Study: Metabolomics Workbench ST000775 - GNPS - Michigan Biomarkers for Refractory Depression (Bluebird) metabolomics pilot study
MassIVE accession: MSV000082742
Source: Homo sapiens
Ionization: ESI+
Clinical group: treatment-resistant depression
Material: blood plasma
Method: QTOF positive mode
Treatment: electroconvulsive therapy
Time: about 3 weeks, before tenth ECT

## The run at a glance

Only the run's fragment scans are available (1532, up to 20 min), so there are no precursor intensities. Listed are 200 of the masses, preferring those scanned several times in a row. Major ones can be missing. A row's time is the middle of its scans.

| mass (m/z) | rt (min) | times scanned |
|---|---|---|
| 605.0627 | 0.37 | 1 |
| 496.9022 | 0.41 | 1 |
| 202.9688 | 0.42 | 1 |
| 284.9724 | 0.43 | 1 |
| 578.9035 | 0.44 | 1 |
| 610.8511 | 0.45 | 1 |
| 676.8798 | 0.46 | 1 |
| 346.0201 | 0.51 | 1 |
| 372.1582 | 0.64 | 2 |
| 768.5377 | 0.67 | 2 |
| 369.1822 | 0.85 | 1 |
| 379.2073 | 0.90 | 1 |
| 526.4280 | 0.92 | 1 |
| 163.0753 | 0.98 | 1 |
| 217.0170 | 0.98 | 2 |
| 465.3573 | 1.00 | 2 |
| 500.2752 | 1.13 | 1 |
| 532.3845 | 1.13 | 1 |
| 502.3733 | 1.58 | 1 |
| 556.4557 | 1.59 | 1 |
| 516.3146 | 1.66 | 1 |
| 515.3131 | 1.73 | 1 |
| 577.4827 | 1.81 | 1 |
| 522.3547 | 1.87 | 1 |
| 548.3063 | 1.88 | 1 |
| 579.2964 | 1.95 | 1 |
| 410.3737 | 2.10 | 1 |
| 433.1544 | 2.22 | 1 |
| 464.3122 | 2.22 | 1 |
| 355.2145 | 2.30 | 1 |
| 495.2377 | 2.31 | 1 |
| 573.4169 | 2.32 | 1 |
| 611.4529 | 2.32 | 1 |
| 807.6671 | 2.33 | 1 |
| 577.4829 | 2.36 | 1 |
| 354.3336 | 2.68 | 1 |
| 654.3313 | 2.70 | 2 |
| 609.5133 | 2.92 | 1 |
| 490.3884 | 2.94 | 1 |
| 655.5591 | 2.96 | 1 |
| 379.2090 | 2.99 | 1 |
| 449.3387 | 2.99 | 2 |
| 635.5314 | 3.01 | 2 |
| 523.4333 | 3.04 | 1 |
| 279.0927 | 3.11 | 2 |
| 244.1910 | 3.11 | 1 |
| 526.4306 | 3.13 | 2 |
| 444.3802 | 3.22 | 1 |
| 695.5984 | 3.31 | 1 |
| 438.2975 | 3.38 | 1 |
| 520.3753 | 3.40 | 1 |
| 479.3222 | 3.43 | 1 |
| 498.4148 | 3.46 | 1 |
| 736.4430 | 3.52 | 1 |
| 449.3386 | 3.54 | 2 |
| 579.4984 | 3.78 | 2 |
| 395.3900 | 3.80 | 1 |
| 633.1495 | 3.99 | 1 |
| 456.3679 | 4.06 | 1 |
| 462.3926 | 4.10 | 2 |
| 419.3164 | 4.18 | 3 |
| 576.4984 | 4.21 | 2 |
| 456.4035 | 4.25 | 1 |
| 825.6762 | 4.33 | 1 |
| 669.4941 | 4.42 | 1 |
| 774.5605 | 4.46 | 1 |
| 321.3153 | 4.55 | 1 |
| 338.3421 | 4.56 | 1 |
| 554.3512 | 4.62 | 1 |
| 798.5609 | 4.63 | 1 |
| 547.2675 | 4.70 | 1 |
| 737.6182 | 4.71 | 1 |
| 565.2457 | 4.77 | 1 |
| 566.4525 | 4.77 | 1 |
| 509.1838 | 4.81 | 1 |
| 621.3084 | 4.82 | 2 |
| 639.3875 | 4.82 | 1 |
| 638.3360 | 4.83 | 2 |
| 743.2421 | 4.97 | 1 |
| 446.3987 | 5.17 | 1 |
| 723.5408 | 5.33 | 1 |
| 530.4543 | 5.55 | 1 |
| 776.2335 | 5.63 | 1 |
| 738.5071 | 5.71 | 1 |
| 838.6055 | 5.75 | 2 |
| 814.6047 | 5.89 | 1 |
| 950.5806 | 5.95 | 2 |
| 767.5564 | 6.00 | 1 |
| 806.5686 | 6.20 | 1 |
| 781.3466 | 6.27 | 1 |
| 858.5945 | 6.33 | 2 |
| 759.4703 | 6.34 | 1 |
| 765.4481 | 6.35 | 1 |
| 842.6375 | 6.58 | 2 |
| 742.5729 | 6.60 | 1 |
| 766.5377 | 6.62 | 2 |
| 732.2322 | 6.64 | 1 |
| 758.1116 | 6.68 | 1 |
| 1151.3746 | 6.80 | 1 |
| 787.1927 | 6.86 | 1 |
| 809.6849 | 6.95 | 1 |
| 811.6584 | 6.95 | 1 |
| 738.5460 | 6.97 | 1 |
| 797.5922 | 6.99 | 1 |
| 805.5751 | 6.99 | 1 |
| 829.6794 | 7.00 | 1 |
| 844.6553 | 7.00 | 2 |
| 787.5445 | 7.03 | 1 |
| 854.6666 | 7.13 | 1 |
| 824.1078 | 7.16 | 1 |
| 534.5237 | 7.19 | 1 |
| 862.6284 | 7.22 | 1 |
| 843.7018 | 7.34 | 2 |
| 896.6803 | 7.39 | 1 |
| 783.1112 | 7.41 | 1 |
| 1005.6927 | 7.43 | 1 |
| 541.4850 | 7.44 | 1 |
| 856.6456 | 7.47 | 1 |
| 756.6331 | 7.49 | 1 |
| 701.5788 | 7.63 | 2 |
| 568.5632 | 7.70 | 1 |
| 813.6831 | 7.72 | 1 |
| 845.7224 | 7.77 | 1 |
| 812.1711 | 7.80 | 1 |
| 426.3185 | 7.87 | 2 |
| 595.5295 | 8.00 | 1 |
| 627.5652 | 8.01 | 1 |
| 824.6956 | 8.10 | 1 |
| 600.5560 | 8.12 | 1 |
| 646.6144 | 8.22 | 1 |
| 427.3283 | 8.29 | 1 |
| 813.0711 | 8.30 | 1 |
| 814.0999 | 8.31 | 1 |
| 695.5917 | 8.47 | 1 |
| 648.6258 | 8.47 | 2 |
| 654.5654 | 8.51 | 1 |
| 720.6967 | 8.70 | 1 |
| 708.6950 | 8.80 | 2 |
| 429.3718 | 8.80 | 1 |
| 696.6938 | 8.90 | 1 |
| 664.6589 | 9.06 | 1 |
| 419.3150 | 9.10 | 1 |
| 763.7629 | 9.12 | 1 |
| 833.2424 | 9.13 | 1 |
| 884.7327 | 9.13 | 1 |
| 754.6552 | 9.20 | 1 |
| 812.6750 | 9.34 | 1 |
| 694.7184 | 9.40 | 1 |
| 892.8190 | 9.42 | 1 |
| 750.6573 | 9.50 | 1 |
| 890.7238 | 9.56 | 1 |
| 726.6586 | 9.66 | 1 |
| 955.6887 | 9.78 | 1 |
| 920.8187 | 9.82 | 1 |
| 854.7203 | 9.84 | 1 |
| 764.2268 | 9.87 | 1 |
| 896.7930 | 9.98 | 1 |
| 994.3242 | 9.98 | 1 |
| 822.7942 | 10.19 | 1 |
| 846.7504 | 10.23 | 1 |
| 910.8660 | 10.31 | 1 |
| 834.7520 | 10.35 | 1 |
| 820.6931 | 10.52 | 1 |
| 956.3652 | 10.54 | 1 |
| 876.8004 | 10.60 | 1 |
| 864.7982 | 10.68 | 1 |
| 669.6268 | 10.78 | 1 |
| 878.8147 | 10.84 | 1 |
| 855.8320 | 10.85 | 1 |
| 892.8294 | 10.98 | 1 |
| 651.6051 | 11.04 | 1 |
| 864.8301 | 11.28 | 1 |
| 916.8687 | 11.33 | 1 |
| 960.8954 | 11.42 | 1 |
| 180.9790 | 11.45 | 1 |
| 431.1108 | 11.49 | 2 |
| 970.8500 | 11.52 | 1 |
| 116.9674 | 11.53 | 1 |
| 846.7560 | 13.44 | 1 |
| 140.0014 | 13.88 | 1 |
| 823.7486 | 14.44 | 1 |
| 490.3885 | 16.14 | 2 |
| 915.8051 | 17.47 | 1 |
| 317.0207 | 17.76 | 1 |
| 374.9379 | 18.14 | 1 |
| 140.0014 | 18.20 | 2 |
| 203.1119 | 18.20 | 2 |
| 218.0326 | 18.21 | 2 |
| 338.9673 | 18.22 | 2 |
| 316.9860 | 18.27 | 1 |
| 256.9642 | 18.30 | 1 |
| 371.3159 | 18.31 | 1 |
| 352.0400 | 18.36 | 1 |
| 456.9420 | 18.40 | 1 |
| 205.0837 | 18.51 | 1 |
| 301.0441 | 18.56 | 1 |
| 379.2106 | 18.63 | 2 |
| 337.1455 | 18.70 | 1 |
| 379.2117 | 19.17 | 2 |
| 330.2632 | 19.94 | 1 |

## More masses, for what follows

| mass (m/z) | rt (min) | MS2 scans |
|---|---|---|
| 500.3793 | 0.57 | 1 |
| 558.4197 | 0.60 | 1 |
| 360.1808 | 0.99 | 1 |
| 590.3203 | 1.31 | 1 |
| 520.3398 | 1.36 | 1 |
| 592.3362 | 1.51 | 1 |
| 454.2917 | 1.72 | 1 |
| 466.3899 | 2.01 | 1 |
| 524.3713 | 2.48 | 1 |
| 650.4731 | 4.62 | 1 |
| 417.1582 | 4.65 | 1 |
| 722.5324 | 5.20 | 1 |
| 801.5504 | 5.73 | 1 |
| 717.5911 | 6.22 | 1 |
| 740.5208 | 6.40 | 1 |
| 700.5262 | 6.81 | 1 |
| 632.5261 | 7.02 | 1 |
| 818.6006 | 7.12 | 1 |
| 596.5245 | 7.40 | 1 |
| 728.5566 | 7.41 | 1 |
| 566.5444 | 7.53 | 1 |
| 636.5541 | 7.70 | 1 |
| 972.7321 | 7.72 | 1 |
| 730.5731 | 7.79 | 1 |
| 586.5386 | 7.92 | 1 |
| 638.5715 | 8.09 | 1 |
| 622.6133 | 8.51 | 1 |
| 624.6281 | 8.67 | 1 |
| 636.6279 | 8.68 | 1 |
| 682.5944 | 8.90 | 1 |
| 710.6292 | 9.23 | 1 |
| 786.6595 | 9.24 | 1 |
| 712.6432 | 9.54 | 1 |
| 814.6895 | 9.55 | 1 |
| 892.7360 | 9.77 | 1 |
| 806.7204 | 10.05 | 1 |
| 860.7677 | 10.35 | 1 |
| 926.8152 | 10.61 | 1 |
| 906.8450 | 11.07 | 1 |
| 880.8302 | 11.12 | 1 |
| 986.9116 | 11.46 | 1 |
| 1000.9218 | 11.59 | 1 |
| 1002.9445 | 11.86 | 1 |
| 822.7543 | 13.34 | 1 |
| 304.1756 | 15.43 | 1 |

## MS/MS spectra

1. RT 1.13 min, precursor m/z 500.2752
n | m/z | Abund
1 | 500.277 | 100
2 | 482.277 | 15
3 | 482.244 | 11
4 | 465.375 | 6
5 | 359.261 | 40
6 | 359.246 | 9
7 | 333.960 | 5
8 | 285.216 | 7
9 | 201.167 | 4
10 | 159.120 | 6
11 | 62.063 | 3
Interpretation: [M+H]+ of LPE 20:5, C25H42NO7P (rule-based lipid annotation).
Peak assignments: m/z 359.246 C22H33NO3+• | m/z 359.261 C23H35O3+ | m/z 482.244 C25H39O7P+• | m/z 500.277 C25H43NO7P+ (precursor)

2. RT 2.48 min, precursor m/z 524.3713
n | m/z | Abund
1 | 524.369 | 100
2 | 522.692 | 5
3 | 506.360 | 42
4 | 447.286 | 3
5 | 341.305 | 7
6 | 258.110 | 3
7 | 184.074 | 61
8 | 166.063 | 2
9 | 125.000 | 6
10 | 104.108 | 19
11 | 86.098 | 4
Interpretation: Lipid: LPC 18:0 (C26H54NO7P, [M+H]+).
Peak assignments: m/z 104.108 C5H14NO+ | m/z 125.000 C2H6O4P+ | m/z 184.074 C5H15NO4P+ | m/z 258.110 C8H21NO6P+ | m/z 341.305 C21H41O3+ | m/z 447.286 C23H44O6P+ | m/z 506.360 C26H53NO6P+ loss of H2O | m/z 524.369 C26H55NO7P+ (precursor)

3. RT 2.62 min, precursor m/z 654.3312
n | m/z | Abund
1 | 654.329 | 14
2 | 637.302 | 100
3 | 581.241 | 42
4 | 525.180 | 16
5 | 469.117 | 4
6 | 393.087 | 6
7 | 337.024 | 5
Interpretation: Tentatively CC(C)(C)c1ccc(OP2(=O)OCC3(CO2)COP(=O)(Oc2ccc(C(C)(C)C)cc2C(C)(C)C)OC3)c(C(C)(C)C)c1 (C33H50O8P2, [M+NH4]+).
Ranked candidates for C33H50O8P2 [M+NH4]+: CC(C)(C)c1ccc(OP2(=O)OCC3(CO2)COP(=O)(Oc2ccc(C(C)(C)C)cc2C(C)(C)C)OC3)c(C(C)(C)C)c1: 63% | none of these: 37%
Peak assignments: m/z 337.024 C11H15O8P2+ | m/z 393.087 C15H23O8P2+ | m/z 525.180 C25H35O8P2+ | m/z 581.241 C29H43O8P2+ loss of C4H11N | m/z 637.302 C33H51O8P2+ loss of NH3 | m/z 654.329 C33H54NO8P2+ (precursor)

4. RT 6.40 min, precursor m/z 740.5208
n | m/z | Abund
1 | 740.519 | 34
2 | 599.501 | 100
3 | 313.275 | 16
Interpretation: phosphatidylethanolamine; PE 36:4; C41H74NO8P; [M+H]+.
Peak assignments: m/z 313.275 C19H37O3+ | m/z 599.501 C39H67O4+ | m/z 740.519 C41H75NO8P+ (precursor)

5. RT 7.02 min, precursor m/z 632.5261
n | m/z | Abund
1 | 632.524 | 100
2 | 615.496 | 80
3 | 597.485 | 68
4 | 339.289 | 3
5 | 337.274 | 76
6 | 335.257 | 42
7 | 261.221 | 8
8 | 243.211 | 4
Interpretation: DG 18:2_18:3, C39H66O5, [M+NH4]+; diacylglycerol by its class-specific fragments. Chain lengths come from the fragments; sn-positions and double-bond positions are open.
Peak assignments: m/z 243.211 C18H27+ | m/z 261.221 C18H29O+ | m/z 335.257 C21H35O3+ | m/z 337.274 C21H37O3+ | m/z 597.485 C39H65O4+ loss of H2O + NH3 | m/z 615.496 C39H67O5+ loss of NH3 | m/z 632.524 C39H70NO5+ (precursor)

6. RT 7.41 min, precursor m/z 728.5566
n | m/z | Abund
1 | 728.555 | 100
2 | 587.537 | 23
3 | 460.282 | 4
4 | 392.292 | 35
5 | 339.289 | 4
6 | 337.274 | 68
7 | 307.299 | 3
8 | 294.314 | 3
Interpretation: Tentatively the lipid PE O-36:3 (C41H78NO7P, [M+H]+).
Peak assignments: m/z 294.314 C20H40N+ | m/z 307.299 C21H39O+ | m/z 337.274 C21H37O3+ | m/z 339.289 C21H39O3+ | m/z 392.292 C20H43NO4P+ | m/z 460.282 C23H43NO6P+ | m/z 587.537 C39H71O3+ | m/z 728.555 C41H79NO7P+ (precursor)

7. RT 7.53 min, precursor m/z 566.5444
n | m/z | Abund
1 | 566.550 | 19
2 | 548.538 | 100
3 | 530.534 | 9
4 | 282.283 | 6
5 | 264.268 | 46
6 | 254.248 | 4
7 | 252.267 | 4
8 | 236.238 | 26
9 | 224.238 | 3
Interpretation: Tentatively the lipid Cer 36:1;O2 (C36H71NO3, [M+H]+).
Peak assignments: m/z 236.238 C16H30N+ | m/z 254.248 C16H32NO+ | m/z 264.268 C18H34N+ | m/z 548.538 C36H70NO2+ loss of H2O | m/z 566.550 C36H72NO3+ (precursor)

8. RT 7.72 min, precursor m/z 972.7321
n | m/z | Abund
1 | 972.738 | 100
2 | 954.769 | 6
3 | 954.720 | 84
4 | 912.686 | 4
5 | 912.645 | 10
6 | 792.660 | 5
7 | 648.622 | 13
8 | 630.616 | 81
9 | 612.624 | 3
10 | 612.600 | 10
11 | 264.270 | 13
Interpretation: Tentatively the lipid Hex2Cer 42:2;O2 (C54H101NO13, [M+H]+).
Peak assignments: m/z 264.270 C18H34N+ | m/z 630.616 C42H80NO2+ | m/z 792.660 C44H90NO10+ | m/z 954.720 C54H100NO12+ loss of H2O | m/z 972.738 C54H102NO13+ (precursor)

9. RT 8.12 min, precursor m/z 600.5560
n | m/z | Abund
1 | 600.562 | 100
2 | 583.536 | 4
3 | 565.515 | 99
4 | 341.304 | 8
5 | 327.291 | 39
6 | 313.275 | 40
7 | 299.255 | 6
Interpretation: Lipid: DG 16:0_17:0 (C36H70O5, [M+NH4]+).
Peak assignments: m/z 313.275 C19H37O3+ | m/z 327.291 C20H39O3+ | m/z 341.304 C21H41O3+ | m/z 600.562 C36H74NO5+ (precursor)

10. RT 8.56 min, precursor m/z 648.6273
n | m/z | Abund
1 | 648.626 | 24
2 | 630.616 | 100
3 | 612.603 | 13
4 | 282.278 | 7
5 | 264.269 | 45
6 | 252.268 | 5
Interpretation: Lipid: Cer 18:1;O2/24:1 (C42H81NO3, [M+H]+).
Peak assignments: m/z 252.268 C17H34N+ | m/z 264.269 C18H34N+ | m/z 282.278 C18H36NO+ | m/z 630.616 C42H80NO2+ loss of H2O | m/z 648.626 C42H82NO3+ (precursor)

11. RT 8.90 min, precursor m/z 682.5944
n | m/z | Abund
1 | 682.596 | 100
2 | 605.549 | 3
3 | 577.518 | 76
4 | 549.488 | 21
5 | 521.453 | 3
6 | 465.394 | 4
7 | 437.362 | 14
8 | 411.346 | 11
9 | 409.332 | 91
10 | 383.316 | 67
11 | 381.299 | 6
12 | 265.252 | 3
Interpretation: Level 3: TG 38:1 | C41H76O6 | [M+NH4]+.
Peak assignments: m/z 381.299 C23H41O4+ | m/z 383.316 C23H43O4+ | m/z 409.332 C25H45O4+ | m/z 411.346 C25H47O4+ | m/z 437.362 C27H49O4+ | m/z 465.394 C29H53O4+ | m/z 549.488 C35H65O4+ | m/z 577.518 C37H69O4+ | m/z 682.596 C41H80NO6+ (precursor)

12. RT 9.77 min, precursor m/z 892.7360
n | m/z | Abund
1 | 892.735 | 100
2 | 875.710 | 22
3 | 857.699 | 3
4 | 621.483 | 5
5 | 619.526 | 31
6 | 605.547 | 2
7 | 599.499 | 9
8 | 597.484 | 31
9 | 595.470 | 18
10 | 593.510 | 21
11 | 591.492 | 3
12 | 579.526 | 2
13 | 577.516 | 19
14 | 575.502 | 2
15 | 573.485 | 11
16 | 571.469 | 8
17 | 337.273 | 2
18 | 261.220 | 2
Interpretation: triacylglycerol; TG 54:8; C57H94O6; [M+NH4]+.
Peak assignments: m/z 337.273 C21H37O3+ | m/z 571.469 C37H63O4+ | m/z 573.485 C37H65O4+ | m/z 575.502 C37H67O4+ | m/z 577.516 C37H69O4+ | m/z 595.470 C39H63O4+ | m/z 597.484 C39H65O4+ | m/z 857.699 C57H93O5+ loss of H2O + NH3 | m/z 875.710 C57H95O6+ loss of NH3 | m/z 892.735 C57H98NO6+ (precursor)

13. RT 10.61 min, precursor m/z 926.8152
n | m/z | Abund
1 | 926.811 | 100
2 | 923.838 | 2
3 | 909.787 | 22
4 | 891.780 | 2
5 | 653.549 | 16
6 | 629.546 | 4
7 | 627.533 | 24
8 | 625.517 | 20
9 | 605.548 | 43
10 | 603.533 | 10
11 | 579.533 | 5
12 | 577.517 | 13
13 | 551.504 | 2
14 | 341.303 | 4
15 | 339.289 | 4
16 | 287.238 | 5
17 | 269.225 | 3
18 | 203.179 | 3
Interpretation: triacylglycerol; TG 56:5; C59H104O6; [M+NH4]+.
Peak assignments: m/z 203.179 C15H23+ | m/z 269.225 C20H29+ | m/z 287.238 C20H31O+ | m/z 339.289 C21H39O3+ | m/z 341.303 C21H41O3+ | m/z 551.504 C35H67O4+ | m/z 577.517 C37H69O4+ | m/z 579.533 C37H71O4+ | m/z 603.533 C39H71O4+ | m/z 605.548 C39H73O4+ | m/z 625.517 C41H69O4+ | m/z 627.533 C41H71O4+ | m/z 653.549 C43H73O4+ | m/z 891.780 C59H103O5+ loss of H2O + NH3 | m/z 909.787 C59H105O6+ loss of NH3 | m/z 926.811 C59H108NO6+ (precursor)

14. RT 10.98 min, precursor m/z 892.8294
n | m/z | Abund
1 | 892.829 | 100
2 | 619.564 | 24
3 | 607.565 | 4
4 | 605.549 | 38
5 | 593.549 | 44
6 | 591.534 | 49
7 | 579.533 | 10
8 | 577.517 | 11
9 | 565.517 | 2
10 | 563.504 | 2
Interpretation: Level 3: TG 53:1 | C56H106O6 | [M+NH4]+. Sum composition; the individual chains are not resolved.
Peak assignments: m/z 577.517 C37H69O4+ | m/z 579.533 C37H71O4+ | m/z 591.534 C38H71O4+ | m/z 593.549 C38H73O4+ | m/z 605.549 C39H73O4+ | m/z 607.565 C39H75O4+ | m/z 619.564 C40H75O4+ | m/z 892.829 C56H110NO6+ (precursor)

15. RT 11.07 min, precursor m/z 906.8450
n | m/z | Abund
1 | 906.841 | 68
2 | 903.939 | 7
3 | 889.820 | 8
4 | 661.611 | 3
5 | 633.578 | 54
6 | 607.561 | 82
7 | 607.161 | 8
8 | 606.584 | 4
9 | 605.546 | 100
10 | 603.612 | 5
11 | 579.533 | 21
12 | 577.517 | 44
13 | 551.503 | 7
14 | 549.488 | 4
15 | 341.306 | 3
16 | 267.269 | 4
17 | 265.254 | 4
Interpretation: triacylglycerol; TG 54:1; C57H108O6; [M+NH4]+.
Peak assignments: m/z 265.254 C18H33O+ | m/z 549.488 C35H65O4+ | m/z 551.503 C35H67O4+ | m/z 577.517 C37H69O4+ | m/z 579.533 C37H71O4+ | m/z 633.578 C41H77O4+ | m/z 889.820 C57H109O6+ loss of NH3 | m/z 906.841 C57H112NO6+ (precursor)

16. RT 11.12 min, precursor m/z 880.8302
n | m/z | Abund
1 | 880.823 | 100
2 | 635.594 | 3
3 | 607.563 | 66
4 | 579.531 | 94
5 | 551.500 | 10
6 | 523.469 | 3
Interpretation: Level 3: TG 52:0 | C55H106O6 | [M+NH4]+.
Peak assignments: m/z 607.563 C39H75O4+ | m/z 880.823 C55H110NO6+ (precursor)

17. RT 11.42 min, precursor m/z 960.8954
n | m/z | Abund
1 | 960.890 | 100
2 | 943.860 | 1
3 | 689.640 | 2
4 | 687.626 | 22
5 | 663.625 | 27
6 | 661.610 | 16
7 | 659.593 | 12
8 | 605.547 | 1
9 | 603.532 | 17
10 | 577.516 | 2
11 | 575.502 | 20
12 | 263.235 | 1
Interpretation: Lipid: TG 58:2 (C61H114O6, [M+NH4]+). Only the total of carbons and double bonds is known.
Peak assignments: m/z 575.502 C37H67O4+ | m/z 577.516 C37H69O4+ | m/z 603.532 C39H71O4+ | m/z 661.610 C43H81O4+ | m/z 663.625 C43H83O4+ | m/z 687.626 C45H83O4+ | m/z 960.890 C61H118NO6+ (precursor)

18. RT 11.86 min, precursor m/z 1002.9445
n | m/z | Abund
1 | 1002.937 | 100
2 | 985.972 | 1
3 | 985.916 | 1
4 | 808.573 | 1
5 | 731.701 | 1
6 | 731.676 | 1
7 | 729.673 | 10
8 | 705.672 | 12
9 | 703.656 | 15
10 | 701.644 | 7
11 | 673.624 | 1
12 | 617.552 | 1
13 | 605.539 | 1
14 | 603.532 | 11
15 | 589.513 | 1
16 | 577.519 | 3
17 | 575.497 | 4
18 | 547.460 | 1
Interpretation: Level 3: TG 61:2 | C64H120O6 | [M+NH4]+.
Peak assignments: m/z 577.519 C37H69O4+ | m/z 603.532 C39H71O4+ | m/z 617.552 C40H73O4+ | m/z 701.644 C46H85O4+ | m/z 703.656 C46H87O4+ | m/z 705.672 C46H89O4+ | m/z 729.673 C48H89O4+ | m/z 985.916 C64H121O6+ loss of NH3 | m/z 1002.937 C64H124NO6+ (precursor)

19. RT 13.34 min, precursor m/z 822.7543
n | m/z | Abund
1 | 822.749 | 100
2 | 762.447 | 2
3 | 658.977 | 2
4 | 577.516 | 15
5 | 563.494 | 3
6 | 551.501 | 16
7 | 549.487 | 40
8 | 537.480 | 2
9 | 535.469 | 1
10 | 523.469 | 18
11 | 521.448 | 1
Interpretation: Level 3: TG 48:1 | C51H96O6 | [M+NH4]+.
Peak assignments: m/z 549.487 C35H65O4+ | m/z 551.501 C35H67O4+ | m/z 577.516 C37H69O4+ | m/z 822.749 C51H100NO6+ (precursor)

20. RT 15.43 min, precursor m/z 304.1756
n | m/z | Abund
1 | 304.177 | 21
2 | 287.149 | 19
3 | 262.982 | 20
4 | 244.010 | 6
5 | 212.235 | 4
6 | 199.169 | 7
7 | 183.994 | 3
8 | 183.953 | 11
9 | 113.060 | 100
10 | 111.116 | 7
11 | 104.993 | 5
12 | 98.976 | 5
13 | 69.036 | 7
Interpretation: Likely C=C(C)C(=O)OCCOCCOCCOC(=O)C(=C)C (C14H22O6, [M+NH4]+).
Ranked candidates for C14H22O6 [M+NH4]+: C=C(C)C(=O)OCCOCCOCCOC(=O)C(=C)C: 71% | none of these: 29%
Peak assignments: m/z 111.116 C8H15+ | m/z 113.060 C6H9O2+ (piece *CCOC(=O)C(=C)C) | m/z 199.169 C12H23O2+ | m/z 287.149 C14H23O6+ loss of NH3 | m/z 304.177 C14H26NO6+ (precursor)

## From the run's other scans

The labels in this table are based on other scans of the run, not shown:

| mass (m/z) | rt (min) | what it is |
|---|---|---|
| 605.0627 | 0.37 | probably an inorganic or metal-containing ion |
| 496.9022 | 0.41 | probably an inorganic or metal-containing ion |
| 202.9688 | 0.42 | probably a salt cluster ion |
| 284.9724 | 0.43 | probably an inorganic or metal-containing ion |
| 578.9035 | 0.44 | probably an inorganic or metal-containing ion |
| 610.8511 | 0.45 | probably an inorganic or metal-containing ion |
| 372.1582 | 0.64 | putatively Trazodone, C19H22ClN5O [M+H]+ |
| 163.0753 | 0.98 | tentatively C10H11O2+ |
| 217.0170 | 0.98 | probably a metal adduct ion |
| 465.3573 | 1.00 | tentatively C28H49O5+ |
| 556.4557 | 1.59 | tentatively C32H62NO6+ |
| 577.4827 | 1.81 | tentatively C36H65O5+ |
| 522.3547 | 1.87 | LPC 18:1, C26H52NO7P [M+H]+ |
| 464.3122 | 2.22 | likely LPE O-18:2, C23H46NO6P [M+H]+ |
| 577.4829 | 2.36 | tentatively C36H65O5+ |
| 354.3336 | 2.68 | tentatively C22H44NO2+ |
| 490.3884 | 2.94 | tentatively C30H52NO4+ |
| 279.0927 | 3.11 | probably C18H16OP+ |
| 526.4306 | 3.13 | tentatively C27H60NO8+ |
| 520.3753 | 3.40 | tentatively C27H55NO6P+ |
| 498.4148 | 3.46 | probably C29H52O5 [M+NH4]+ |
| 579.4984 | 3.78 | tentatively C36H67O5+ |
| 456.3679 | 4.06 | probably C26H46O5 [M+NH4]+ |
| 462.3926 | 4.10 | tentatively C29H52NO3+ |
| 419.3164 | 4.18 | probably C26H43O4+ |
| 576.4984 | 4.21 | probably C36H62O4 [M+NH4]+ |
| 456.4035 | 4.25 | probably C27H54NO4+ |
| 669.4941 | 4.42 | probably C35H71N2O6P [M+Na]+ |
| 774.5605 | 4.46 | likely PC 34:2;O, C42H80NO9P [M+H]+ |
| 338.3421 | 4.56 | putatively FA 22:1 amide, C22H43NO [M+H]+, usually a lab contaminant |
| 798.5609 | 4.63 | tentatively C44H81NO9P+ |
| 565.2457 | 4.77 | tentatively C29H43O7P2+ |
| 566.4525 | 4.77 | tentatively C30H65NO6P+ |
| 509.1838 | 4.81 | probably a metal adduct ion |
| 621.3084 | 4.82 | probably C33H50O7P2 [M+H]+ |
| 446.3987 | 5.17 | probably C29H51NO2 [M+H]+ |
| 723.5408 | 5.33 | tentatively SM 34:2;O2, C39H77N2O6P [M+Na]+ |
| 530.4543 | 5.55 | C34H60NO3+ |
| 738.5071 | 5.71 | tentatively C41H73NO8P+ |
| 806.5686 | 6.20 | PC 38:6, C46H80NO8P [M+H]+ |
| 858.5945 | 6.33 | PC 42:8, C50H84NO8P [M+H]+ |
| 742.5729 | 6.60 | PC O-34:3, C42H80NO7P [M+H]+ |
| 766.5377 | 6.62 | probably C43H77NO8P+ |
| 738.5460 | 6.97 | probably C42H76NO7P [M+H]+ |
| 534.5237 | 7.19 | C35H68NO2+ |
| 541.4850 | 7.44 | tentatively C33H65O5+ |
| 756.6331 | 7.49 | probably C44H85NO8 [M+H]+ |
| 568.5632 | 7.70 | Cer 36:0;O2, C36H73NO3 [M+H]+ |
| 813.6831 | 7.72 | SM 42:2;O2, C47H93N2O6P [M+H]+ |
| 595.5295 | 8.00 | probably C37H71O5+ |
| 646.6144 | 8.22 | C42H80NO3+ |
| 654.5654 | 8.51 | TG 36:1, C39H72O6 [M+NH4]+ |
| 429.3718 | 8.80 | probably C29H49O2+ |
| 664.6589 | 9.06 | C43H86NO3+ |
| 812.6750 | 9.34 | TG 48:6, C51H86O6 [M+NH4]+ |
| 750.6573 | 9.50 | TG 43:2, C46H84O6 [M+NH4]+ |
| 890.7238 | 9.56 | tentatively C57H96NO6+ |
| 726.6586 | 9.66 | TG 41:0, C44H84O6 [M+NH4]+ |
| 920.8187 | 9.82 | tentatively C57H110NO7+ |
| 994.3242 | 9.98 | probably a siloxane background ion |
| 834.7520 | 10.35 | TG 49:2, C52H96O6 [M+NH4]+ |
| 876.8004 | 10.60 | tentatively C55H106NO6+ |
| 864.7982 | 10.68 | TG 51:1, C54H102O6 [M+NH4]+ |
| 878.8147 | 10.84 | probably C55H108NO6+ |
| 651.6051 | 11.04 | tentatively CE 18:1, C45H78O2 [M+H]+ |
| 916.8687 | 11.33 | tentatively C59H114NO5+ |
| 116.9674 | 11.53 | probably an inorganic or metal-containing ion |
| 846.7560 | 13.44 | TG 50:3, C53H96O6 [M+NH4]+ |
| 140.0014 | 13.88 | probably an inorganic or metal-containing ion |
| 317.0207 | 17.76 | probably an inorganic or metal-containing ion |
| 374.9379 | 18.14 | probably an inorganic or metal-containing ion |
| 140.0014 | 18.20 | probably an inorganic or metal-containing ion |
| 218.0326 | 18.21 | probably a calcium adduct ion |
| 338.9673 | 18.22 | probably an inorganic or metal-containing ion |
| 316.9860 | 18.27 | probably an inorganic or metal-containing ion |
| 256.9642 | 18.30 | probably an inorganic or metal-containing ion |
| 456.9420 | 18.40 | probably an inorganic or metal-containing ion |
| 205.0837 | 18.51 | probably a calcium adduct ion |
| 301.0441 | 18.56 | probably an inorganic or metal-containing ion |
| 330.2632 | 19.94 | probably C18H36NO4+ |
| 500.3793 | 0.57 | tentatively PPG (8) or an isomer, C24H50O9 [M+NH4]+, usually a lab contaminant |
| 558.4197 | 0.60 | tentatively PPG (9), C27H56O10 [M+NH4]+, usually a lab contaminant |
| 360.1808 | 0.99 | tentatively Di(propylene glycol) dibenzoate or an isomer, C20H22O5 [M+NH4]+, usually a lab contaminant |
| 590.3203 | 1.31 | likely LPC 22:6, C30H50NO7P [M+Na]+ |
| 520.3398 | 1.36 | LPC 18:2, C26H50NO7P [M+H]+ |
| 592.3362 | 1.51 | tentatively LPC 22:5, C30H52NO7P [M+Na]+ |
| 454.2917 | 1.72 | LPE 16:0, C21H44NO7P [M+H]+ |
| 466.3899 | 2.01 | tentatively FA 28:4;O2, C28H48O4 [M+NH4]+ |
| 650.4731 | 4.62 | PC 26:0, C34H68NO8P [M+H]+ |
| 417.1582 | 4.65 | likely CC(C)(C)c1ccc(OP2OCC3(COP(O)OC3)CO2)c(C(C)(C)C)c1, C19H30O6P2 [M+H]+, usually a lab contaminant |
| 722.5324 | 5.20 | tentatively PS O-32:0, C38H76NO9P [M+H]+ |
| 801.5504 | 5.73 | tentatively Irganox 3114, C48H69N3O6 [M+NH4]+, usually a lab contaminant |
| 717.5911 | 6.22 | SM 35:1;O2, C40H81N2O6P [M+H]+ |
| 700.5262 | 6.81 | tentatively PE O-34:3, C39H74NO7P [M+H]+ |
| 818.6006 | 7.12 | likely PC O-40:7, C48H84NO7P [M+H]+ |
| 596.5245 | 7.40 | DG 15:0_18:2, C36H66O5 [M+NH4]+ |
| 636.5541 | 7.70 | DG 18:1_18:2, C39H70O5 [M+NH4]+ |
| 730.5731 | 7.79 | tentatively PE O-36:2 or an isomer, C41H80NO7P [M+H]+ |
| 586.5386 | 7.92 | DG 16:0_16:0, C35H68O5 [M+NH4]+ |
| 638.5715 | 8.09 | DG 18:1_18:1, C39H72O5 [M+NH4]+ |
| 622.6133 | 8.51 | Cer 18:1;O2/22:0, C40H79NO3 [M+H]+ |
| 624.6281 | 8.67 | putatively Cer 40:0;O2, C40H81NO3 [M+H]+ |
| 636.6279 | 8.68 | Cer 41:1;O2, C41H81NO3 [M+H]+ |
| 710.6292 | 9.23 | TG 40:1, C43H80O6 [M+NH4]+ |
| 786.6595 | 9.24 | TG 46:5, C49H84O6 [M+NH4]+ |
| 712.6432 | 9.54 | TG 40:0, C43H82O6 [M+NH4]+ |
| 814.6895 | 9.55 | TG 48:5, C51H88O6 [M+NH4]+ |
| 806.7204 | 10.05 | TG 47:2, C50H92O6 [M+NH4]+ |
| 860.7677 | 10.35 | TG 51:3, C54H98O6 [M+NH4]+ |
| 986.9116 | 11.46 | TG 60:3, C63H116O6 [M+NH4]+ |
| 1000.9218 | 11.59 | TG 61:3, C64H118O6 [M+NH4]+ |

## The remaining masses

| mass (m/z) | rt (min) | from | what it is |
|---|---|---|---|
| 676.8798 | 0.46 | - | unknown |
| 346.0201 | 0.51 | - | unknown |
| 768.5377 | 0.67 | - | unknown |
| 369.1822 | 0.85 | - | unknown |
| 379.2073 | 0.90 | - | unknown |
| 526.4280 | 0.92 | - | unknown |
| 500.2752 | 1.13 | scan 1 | LPE 20:5, C25H42NO7P [M+H]+ |
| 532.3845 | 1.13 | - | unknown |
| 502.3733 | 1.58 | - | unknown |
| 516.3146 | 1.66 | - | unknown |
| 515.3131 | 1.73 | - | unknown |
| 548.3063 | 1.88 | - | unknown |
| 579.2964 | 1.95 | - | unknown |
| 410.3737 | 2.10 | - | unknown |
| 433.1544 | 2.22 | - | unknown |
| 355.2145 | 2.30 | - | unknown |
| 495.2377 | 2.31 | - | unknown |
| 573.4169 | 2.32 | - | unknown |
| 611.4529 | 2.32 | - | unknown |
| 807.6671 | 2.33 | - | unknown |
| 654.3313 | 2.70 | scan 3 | tentatively CC(C)(C)c1ccc(OP2(=O)OCC3(CO2)COP(=O)(Oc2ccc(C(C)(C)C)cc2C(C)(C)C)OC3)c(C(C)(C)C)c1, C33H50O8P2 [M+NH4]+, usually a lab contaminant |
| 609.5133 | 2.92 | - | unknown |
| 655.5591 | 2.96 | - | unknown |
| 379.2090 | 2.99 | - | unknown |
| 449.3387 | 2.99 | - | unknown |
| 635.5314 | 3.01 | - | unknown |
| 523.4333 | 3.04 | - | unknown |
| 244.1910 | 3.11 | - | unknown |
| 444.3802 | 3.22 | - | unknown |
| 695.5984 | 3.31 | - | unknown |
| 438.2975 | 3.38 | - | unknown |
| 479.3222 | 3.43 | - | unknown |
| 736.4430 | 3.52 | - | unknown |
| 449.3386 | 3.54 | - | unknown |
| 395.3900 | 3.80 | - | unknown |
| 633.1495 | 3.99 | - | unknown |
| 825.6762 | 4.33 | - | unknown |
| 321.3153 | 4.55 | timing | probably [M+H-NH3]+ of the molecule that gives 338.3421 (putatively FA 22:1 amide), usually a lab contaminant |
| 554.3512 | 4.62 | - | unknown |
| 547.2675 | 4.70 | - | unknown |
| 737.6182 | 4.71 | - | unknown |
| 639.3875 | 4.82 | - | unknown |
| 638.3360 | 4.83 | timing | probably [M+NH4]+ of the molecule that gives 621.3084 (C33H50O7P2) |
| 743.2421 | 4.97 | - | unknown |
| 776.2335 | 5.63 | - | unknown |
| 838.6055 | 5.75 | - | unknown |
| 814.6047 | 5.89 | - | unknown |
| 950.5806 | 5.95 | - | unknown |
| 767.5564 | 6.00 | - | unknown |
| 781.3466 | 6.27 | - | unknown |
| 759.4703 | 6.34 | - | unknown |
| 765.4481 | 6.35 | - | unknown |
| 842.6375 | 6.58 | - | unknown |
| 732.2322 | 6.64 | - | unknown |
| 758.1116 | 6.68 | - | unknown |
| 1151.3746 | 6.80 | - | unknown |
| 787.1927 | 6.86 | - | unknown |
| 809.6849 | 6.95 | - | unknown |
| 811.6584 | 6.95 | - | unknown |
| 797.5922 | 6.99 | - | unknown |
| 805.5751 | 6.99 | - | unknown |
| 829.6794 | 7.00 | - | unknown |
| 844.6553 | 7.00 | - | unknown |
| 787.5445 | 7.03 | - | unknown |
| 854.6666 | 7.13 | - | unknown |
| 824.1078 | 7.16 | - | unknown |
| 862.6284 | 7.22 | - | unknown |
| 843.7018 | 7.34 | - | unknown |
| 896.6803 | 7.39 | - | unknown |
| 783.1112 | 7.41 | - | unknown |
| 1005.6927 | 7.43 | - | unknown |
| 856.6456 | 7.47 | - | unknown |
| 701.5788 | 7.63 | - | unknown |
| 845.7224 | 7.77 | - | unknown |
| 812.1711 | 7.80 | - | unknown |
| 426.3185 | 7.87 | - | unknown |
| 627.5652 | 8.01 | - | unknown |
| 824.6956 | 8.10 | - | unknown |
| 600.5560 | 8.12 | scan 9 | DG 16:0_17:0, C36H70O5 [M+NH4]+ |
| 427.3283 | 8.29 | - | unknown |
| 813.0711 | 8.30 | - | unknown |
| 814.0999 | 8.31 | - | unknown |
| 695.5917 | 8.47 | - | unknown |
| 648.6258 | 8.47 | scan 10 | Cer 18:1;O2/24:1, C42H81NO3 [M+H]+ |
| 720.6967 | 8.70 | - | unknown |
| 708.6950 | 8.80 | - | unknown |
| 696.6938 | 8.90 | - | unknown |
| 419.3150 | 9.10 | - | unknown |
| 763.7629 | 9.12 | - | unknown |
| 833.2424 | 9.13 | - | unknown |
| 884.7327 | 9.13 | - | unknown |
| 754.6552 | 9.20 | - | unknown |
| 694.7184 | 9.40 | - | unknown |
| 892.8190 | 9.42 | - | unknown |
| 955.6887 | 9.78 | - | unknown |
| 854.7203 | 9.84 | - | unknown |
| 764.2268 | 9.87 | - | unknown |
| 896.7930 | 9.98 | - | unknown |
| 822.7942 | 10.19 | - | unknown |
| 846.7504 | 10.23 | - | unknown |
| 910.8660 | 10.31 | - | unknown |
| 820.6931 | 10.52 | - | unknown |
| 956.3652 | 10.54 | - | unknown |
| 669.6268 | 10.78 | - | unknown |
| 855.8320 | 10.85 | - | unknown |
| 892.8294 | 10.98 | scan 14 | TG 53:1, C56H106O6 [M+NH4]+ |
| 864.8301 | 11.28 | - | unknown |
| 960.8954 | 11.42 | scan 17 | TG 58:2, C61H114O6 [M+NH4]+ |
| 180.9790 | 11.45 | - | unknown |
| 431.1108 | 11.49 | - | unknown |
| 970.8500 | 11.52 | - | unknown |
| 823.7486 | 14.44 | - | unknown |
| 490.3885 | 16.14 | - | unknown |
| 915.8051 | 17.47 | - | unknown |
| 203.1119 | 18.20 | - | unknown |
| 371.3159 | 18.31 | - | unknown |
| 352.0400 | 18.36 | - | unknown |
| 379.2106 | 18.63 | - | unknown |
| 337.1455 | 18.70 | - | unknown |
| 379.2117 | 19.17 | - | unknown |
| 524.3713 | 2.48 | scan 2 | LPC 18:0, C26H54NO7P [M+H]+ |
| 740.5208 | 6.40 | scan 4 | PE 36:4, C41H74NO8P [M+H]+ |
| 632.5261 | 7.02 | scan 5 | DG 18:2_18:3, C39H66O5 [M+NH4]+ |
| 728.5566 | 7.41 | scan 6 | tentatively PE O-36:3, C41H78NO7P [M+H]+ |
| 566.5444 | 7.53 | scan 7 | tentatively Cer 36:1;O2, C36H71NO3 [M+H]+ |
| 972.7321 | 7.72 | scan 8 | tentatively Hex2Cer 42:2;O2, C54H101NO13 [M+H]+ |
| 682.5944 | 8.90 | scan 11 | TG 38:1, C41H76O6 [M+NH4]+ |
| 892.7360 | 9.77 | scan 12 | TG 54:8, C57H94O6 [M+NH4]+ |
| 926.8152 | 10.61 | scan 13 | TG 56:5, C59H104O6 [M+NH4]+ |
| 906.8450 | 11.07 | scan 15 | TG 54:1, C57H108O6 [M+NH4]+ |
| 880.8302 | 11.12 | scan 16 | TG 52:0, C55H106O6 [M+NH4]+ |
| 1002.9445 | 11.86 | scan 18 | TG 61:2, C64H120O6 [M+NH4]+ |
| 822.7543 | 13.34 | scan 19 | TG 48:1, C51H96O6 [M+NH4]+ |
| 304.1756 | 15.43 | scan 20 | likely C=C(C)C(=O)OCCOCCOCCOC(=O)C(=C)C, C14H22O6 [M+NH4]+, usually a lab contaminant |

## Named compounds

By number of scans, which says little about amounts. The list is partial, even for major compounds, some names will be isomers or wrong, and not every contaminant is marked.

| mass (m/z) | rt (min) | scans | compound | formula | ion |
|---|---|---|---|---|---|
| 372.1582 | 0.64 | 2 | putatively Trazodone | C19H22ClN5O | [M+H]+ |
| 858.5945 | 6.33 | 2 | PC 42:8 | C50H84NO8P | [M+H]+ |
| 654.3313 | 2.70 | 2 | tentatively CC(C)(C)c1ccc(OP2(=O)OCC3(CO2)COP(=O)(Oc2ccc(C(C)(C)C)cc2C(C)(C)C)OC3)c(C(C)(C)C)c1, usually a lab contaminant | C33H50O8P2 | [M+NH4]+ |
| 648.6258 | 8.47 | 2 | Cer 18:1;O2/24:1 | C42H81NO3 | [M+H]+ |
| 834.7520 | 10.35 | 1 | TG 49:2 | C52H96O6 | [M+NH4]+ |
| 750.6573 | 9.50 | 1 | TG 43:2 | C46H84O6 | [M+NH4]+ |
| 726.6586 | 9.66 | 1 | TG 41:0 | C44H84O6 | [M+NH4]+ |
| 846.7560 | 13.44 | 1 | TG 50:3 | C53H96O6 | [M+NH4]+ |
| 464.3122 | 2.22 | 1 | likely LPE O-18:2 | C23H46NO6P | [M+H]+ |
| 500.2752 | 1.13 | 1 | LPE 20:5 | C25H42NO7P | [M+H]+ |
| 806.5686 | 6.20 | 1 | PC 38:6 | C46H80NO8P | [M+H]+ |
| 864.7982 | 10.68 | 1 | TG 51:1 | C54H102O6 | [M+NH4]+ |
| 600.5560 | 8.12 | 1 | DG 16:0_17:0 | C36H70O5 | [M+NH4]+ |
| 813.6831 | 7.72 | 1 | SM 42:2;O2 | C47H93N2O6P | [M+H]+ |
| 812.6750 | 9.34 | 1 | TG 48:6 | C51H86O6 | [M+NH4]+ |
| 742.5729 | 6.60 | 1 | PC O-34:3 | C42H80NO7P | [M+H]+ |
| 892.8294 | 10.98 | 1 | TG 53:1 | C56H106O6 | [M+NH4]+ |
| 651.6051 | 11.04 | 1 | tentatively CE 18:1 | C45H78O2 | [M+H]+ |
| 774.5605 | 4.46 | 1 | likely PC 34:2;O | C42H80NO9P | [M+H]+ |
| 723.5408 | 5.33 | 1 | tentatively SM 34:2;O2 | C39H77N2O6P | [M+Na]+ |
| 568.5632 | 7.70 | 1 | Cer 36:0;O2 | C36H73NO3 | [M+H]+ |
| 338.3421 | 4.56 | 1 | putatively FA 22:1 amide, usually a lab contaminant | C22H43NO | [M+H]+ |
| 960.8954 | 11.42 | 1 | TG 58:2 | C61H114O6 | [M+NH4]+ |
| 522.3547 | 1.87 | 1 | LPC 18:1 | C26H52NO7P | [M+H]+ |
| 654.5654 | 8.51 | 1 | TG 36:1 | C39H72O6 | [M+NH4]+ |
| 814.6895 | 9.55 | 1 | TG 48:5 | C51H88O6 | [M+NH4]+ |
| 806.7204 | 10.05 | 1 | TG 47:2 | C50H92O6 | [M+NH4]+ |
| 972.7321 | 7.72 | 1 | tentatively Hex2Cer 42:2;O2 | C54H101NO13 | [M+H]+ |
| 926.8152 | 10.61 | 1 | TG 56:5 | C59H104O6 | [M+NH4]+ |
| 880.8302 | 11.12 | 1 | TG 52:0 | C55H106O6 | [M+NH4]+ |
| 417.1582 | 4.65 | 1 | likely CC(C)(C)c1ccc(OP2OCC3(COP(O)OC3)CO2)c(C(C)(C)C)c1, usually a lab contaminant | C19H30O6P2 | [M+H]+ |
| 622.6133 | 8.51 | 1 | Cer 18:1;O2/22:0 | C40H79NO3 | [M+H]+ |
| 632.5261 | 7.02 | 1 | DG 18:2_18:3 | C39H66O5 | [M+NH4]+ |
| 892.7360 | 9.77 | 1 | TG 54:8 | C57H94O6 | [M+NH4]+ |
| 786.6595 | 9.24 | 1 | TG 46:5 | C49H84O6 | [M+NH4]+ |
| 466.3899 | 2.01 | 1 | tentatively FA 28:4;O2 | C28H48O4 | [M+NH4]+ |
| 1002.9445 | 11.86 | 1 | TG 61:2 | C64H120O6 | [M+NH4]+ |
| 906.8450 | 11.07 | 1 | TG 54:1 | C57H108O6 | [M+NH4]+ |
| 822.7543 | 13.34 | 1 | TG 48:1 | C51H96O6 | [M+NH4]+ |
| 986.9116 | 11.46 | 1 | TG 60:3 | C63H116O6 | [M+NH4]+ |
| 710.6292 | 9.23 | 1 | TG 40:1 | C43H80O6 | [M+NH4]+ |
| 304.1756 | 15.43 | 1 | likely C=C(C)C(=O)OCCOCCOCCOC(=O)C(=C)C, usually a lab contaminant | C14H22O6 | [M+NH4]+ |
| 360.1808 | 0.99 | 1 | tentatively Di(propylene glycol) dibenzoate or an isomer, usually a lab contaminant | C20H22O5 | [M+NH4]+ |
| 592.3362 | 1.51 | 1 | tentatively LPC 22:5 | C30H52NO7P | [M+Na]+ |
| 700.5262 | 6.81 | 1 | tentatively PE O-34:3 | C39H74NO7P | [M+H]+ |
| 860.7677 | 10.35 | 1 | TG 51:3 | C54H98O6 | [M+NH4]+ |
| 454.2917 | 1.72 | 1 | LPE 16:0 | C21H44NO7P | [M+H]+ |
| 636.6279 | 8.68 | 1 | Cer 41:1;O2 | C41H81NO3 | [M+H]+ |
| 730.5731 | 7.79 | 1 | tentatively PE O-36:2 or an isomer | C41H80NO7P | [M+H]+ |
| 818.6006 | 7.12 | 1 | likely PC O-40:7 | C48H84NO7P | [M+H]+ |
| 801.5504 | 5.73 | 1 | tentatively Irganox 3114, usually a lab contaminant | C48H69N3O6 | [M+NH4]+ |
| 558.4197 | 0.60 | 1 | tentatively PPG (9), usually a lab contaminant | C27H56O10 | [M+NH4]+ |
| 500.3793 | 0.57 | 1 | tentatively PPG (8) or an isomer, usually a lab contaminant | C24H50O9 | [M+NH4]+ |
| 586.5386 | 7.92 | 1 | DG 16:0_16:0 | C35H68O5 | [M+NH4]+ |
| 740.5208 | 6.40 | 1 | PE 36:4 | C41H74NO8P | [M+H]+ |
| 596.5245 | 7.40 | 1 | DG 15:0_18:2 | C36H66O5 | [M+NH4]+ |
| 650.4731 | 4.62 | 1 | PC 26:0 | C34H68NO8P | [M+H]+ |
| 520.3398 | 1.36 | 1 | LPC 18:2 | C26H50NO7P | [M+H]+ |
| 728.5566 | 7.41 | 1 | tentatively PE O-36:3 | C41H78NO7P | [M+H]+ |
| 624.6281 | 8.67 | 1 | putatively Cer 40:0;O2 | C40H81NO3 | [M+H]+ |
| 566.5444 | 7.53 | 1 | tentatively Cer 36:1;O2 | C36H71NO3 | [M+H]+ |
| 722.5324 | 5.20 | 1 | tentatively PS O-32:0 | C38H76NO9P | [M+H]+ |
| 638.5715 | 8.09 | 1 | DG 18:1_18:1 | C39H72O5 | [M+NH4]+ |
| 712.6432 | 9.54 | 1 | TG 40:0 | C43H82O6 | [M+NH4]+ |
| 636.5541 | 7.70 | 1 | DG 18:1_18:2 | C39H70O5 | [M+NH4]+ |
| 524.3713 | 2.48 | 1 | LPC 18:0 | C26H54NO7P | [M+H]+ |
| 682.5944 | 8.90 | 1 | TG 38:1 | C41H76O6 | [M+NH4]+ |
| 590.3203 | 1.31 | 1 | likely LPC 22:6 | C30H50NO7P | [M+Na]+ |
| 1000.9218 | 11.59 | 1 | TG 61:3 | C64H118O6 | [M+NH4]+ |
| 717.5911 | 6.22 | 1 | SM 35:1;O2 | C40H81N2O6P | [M+H]+ |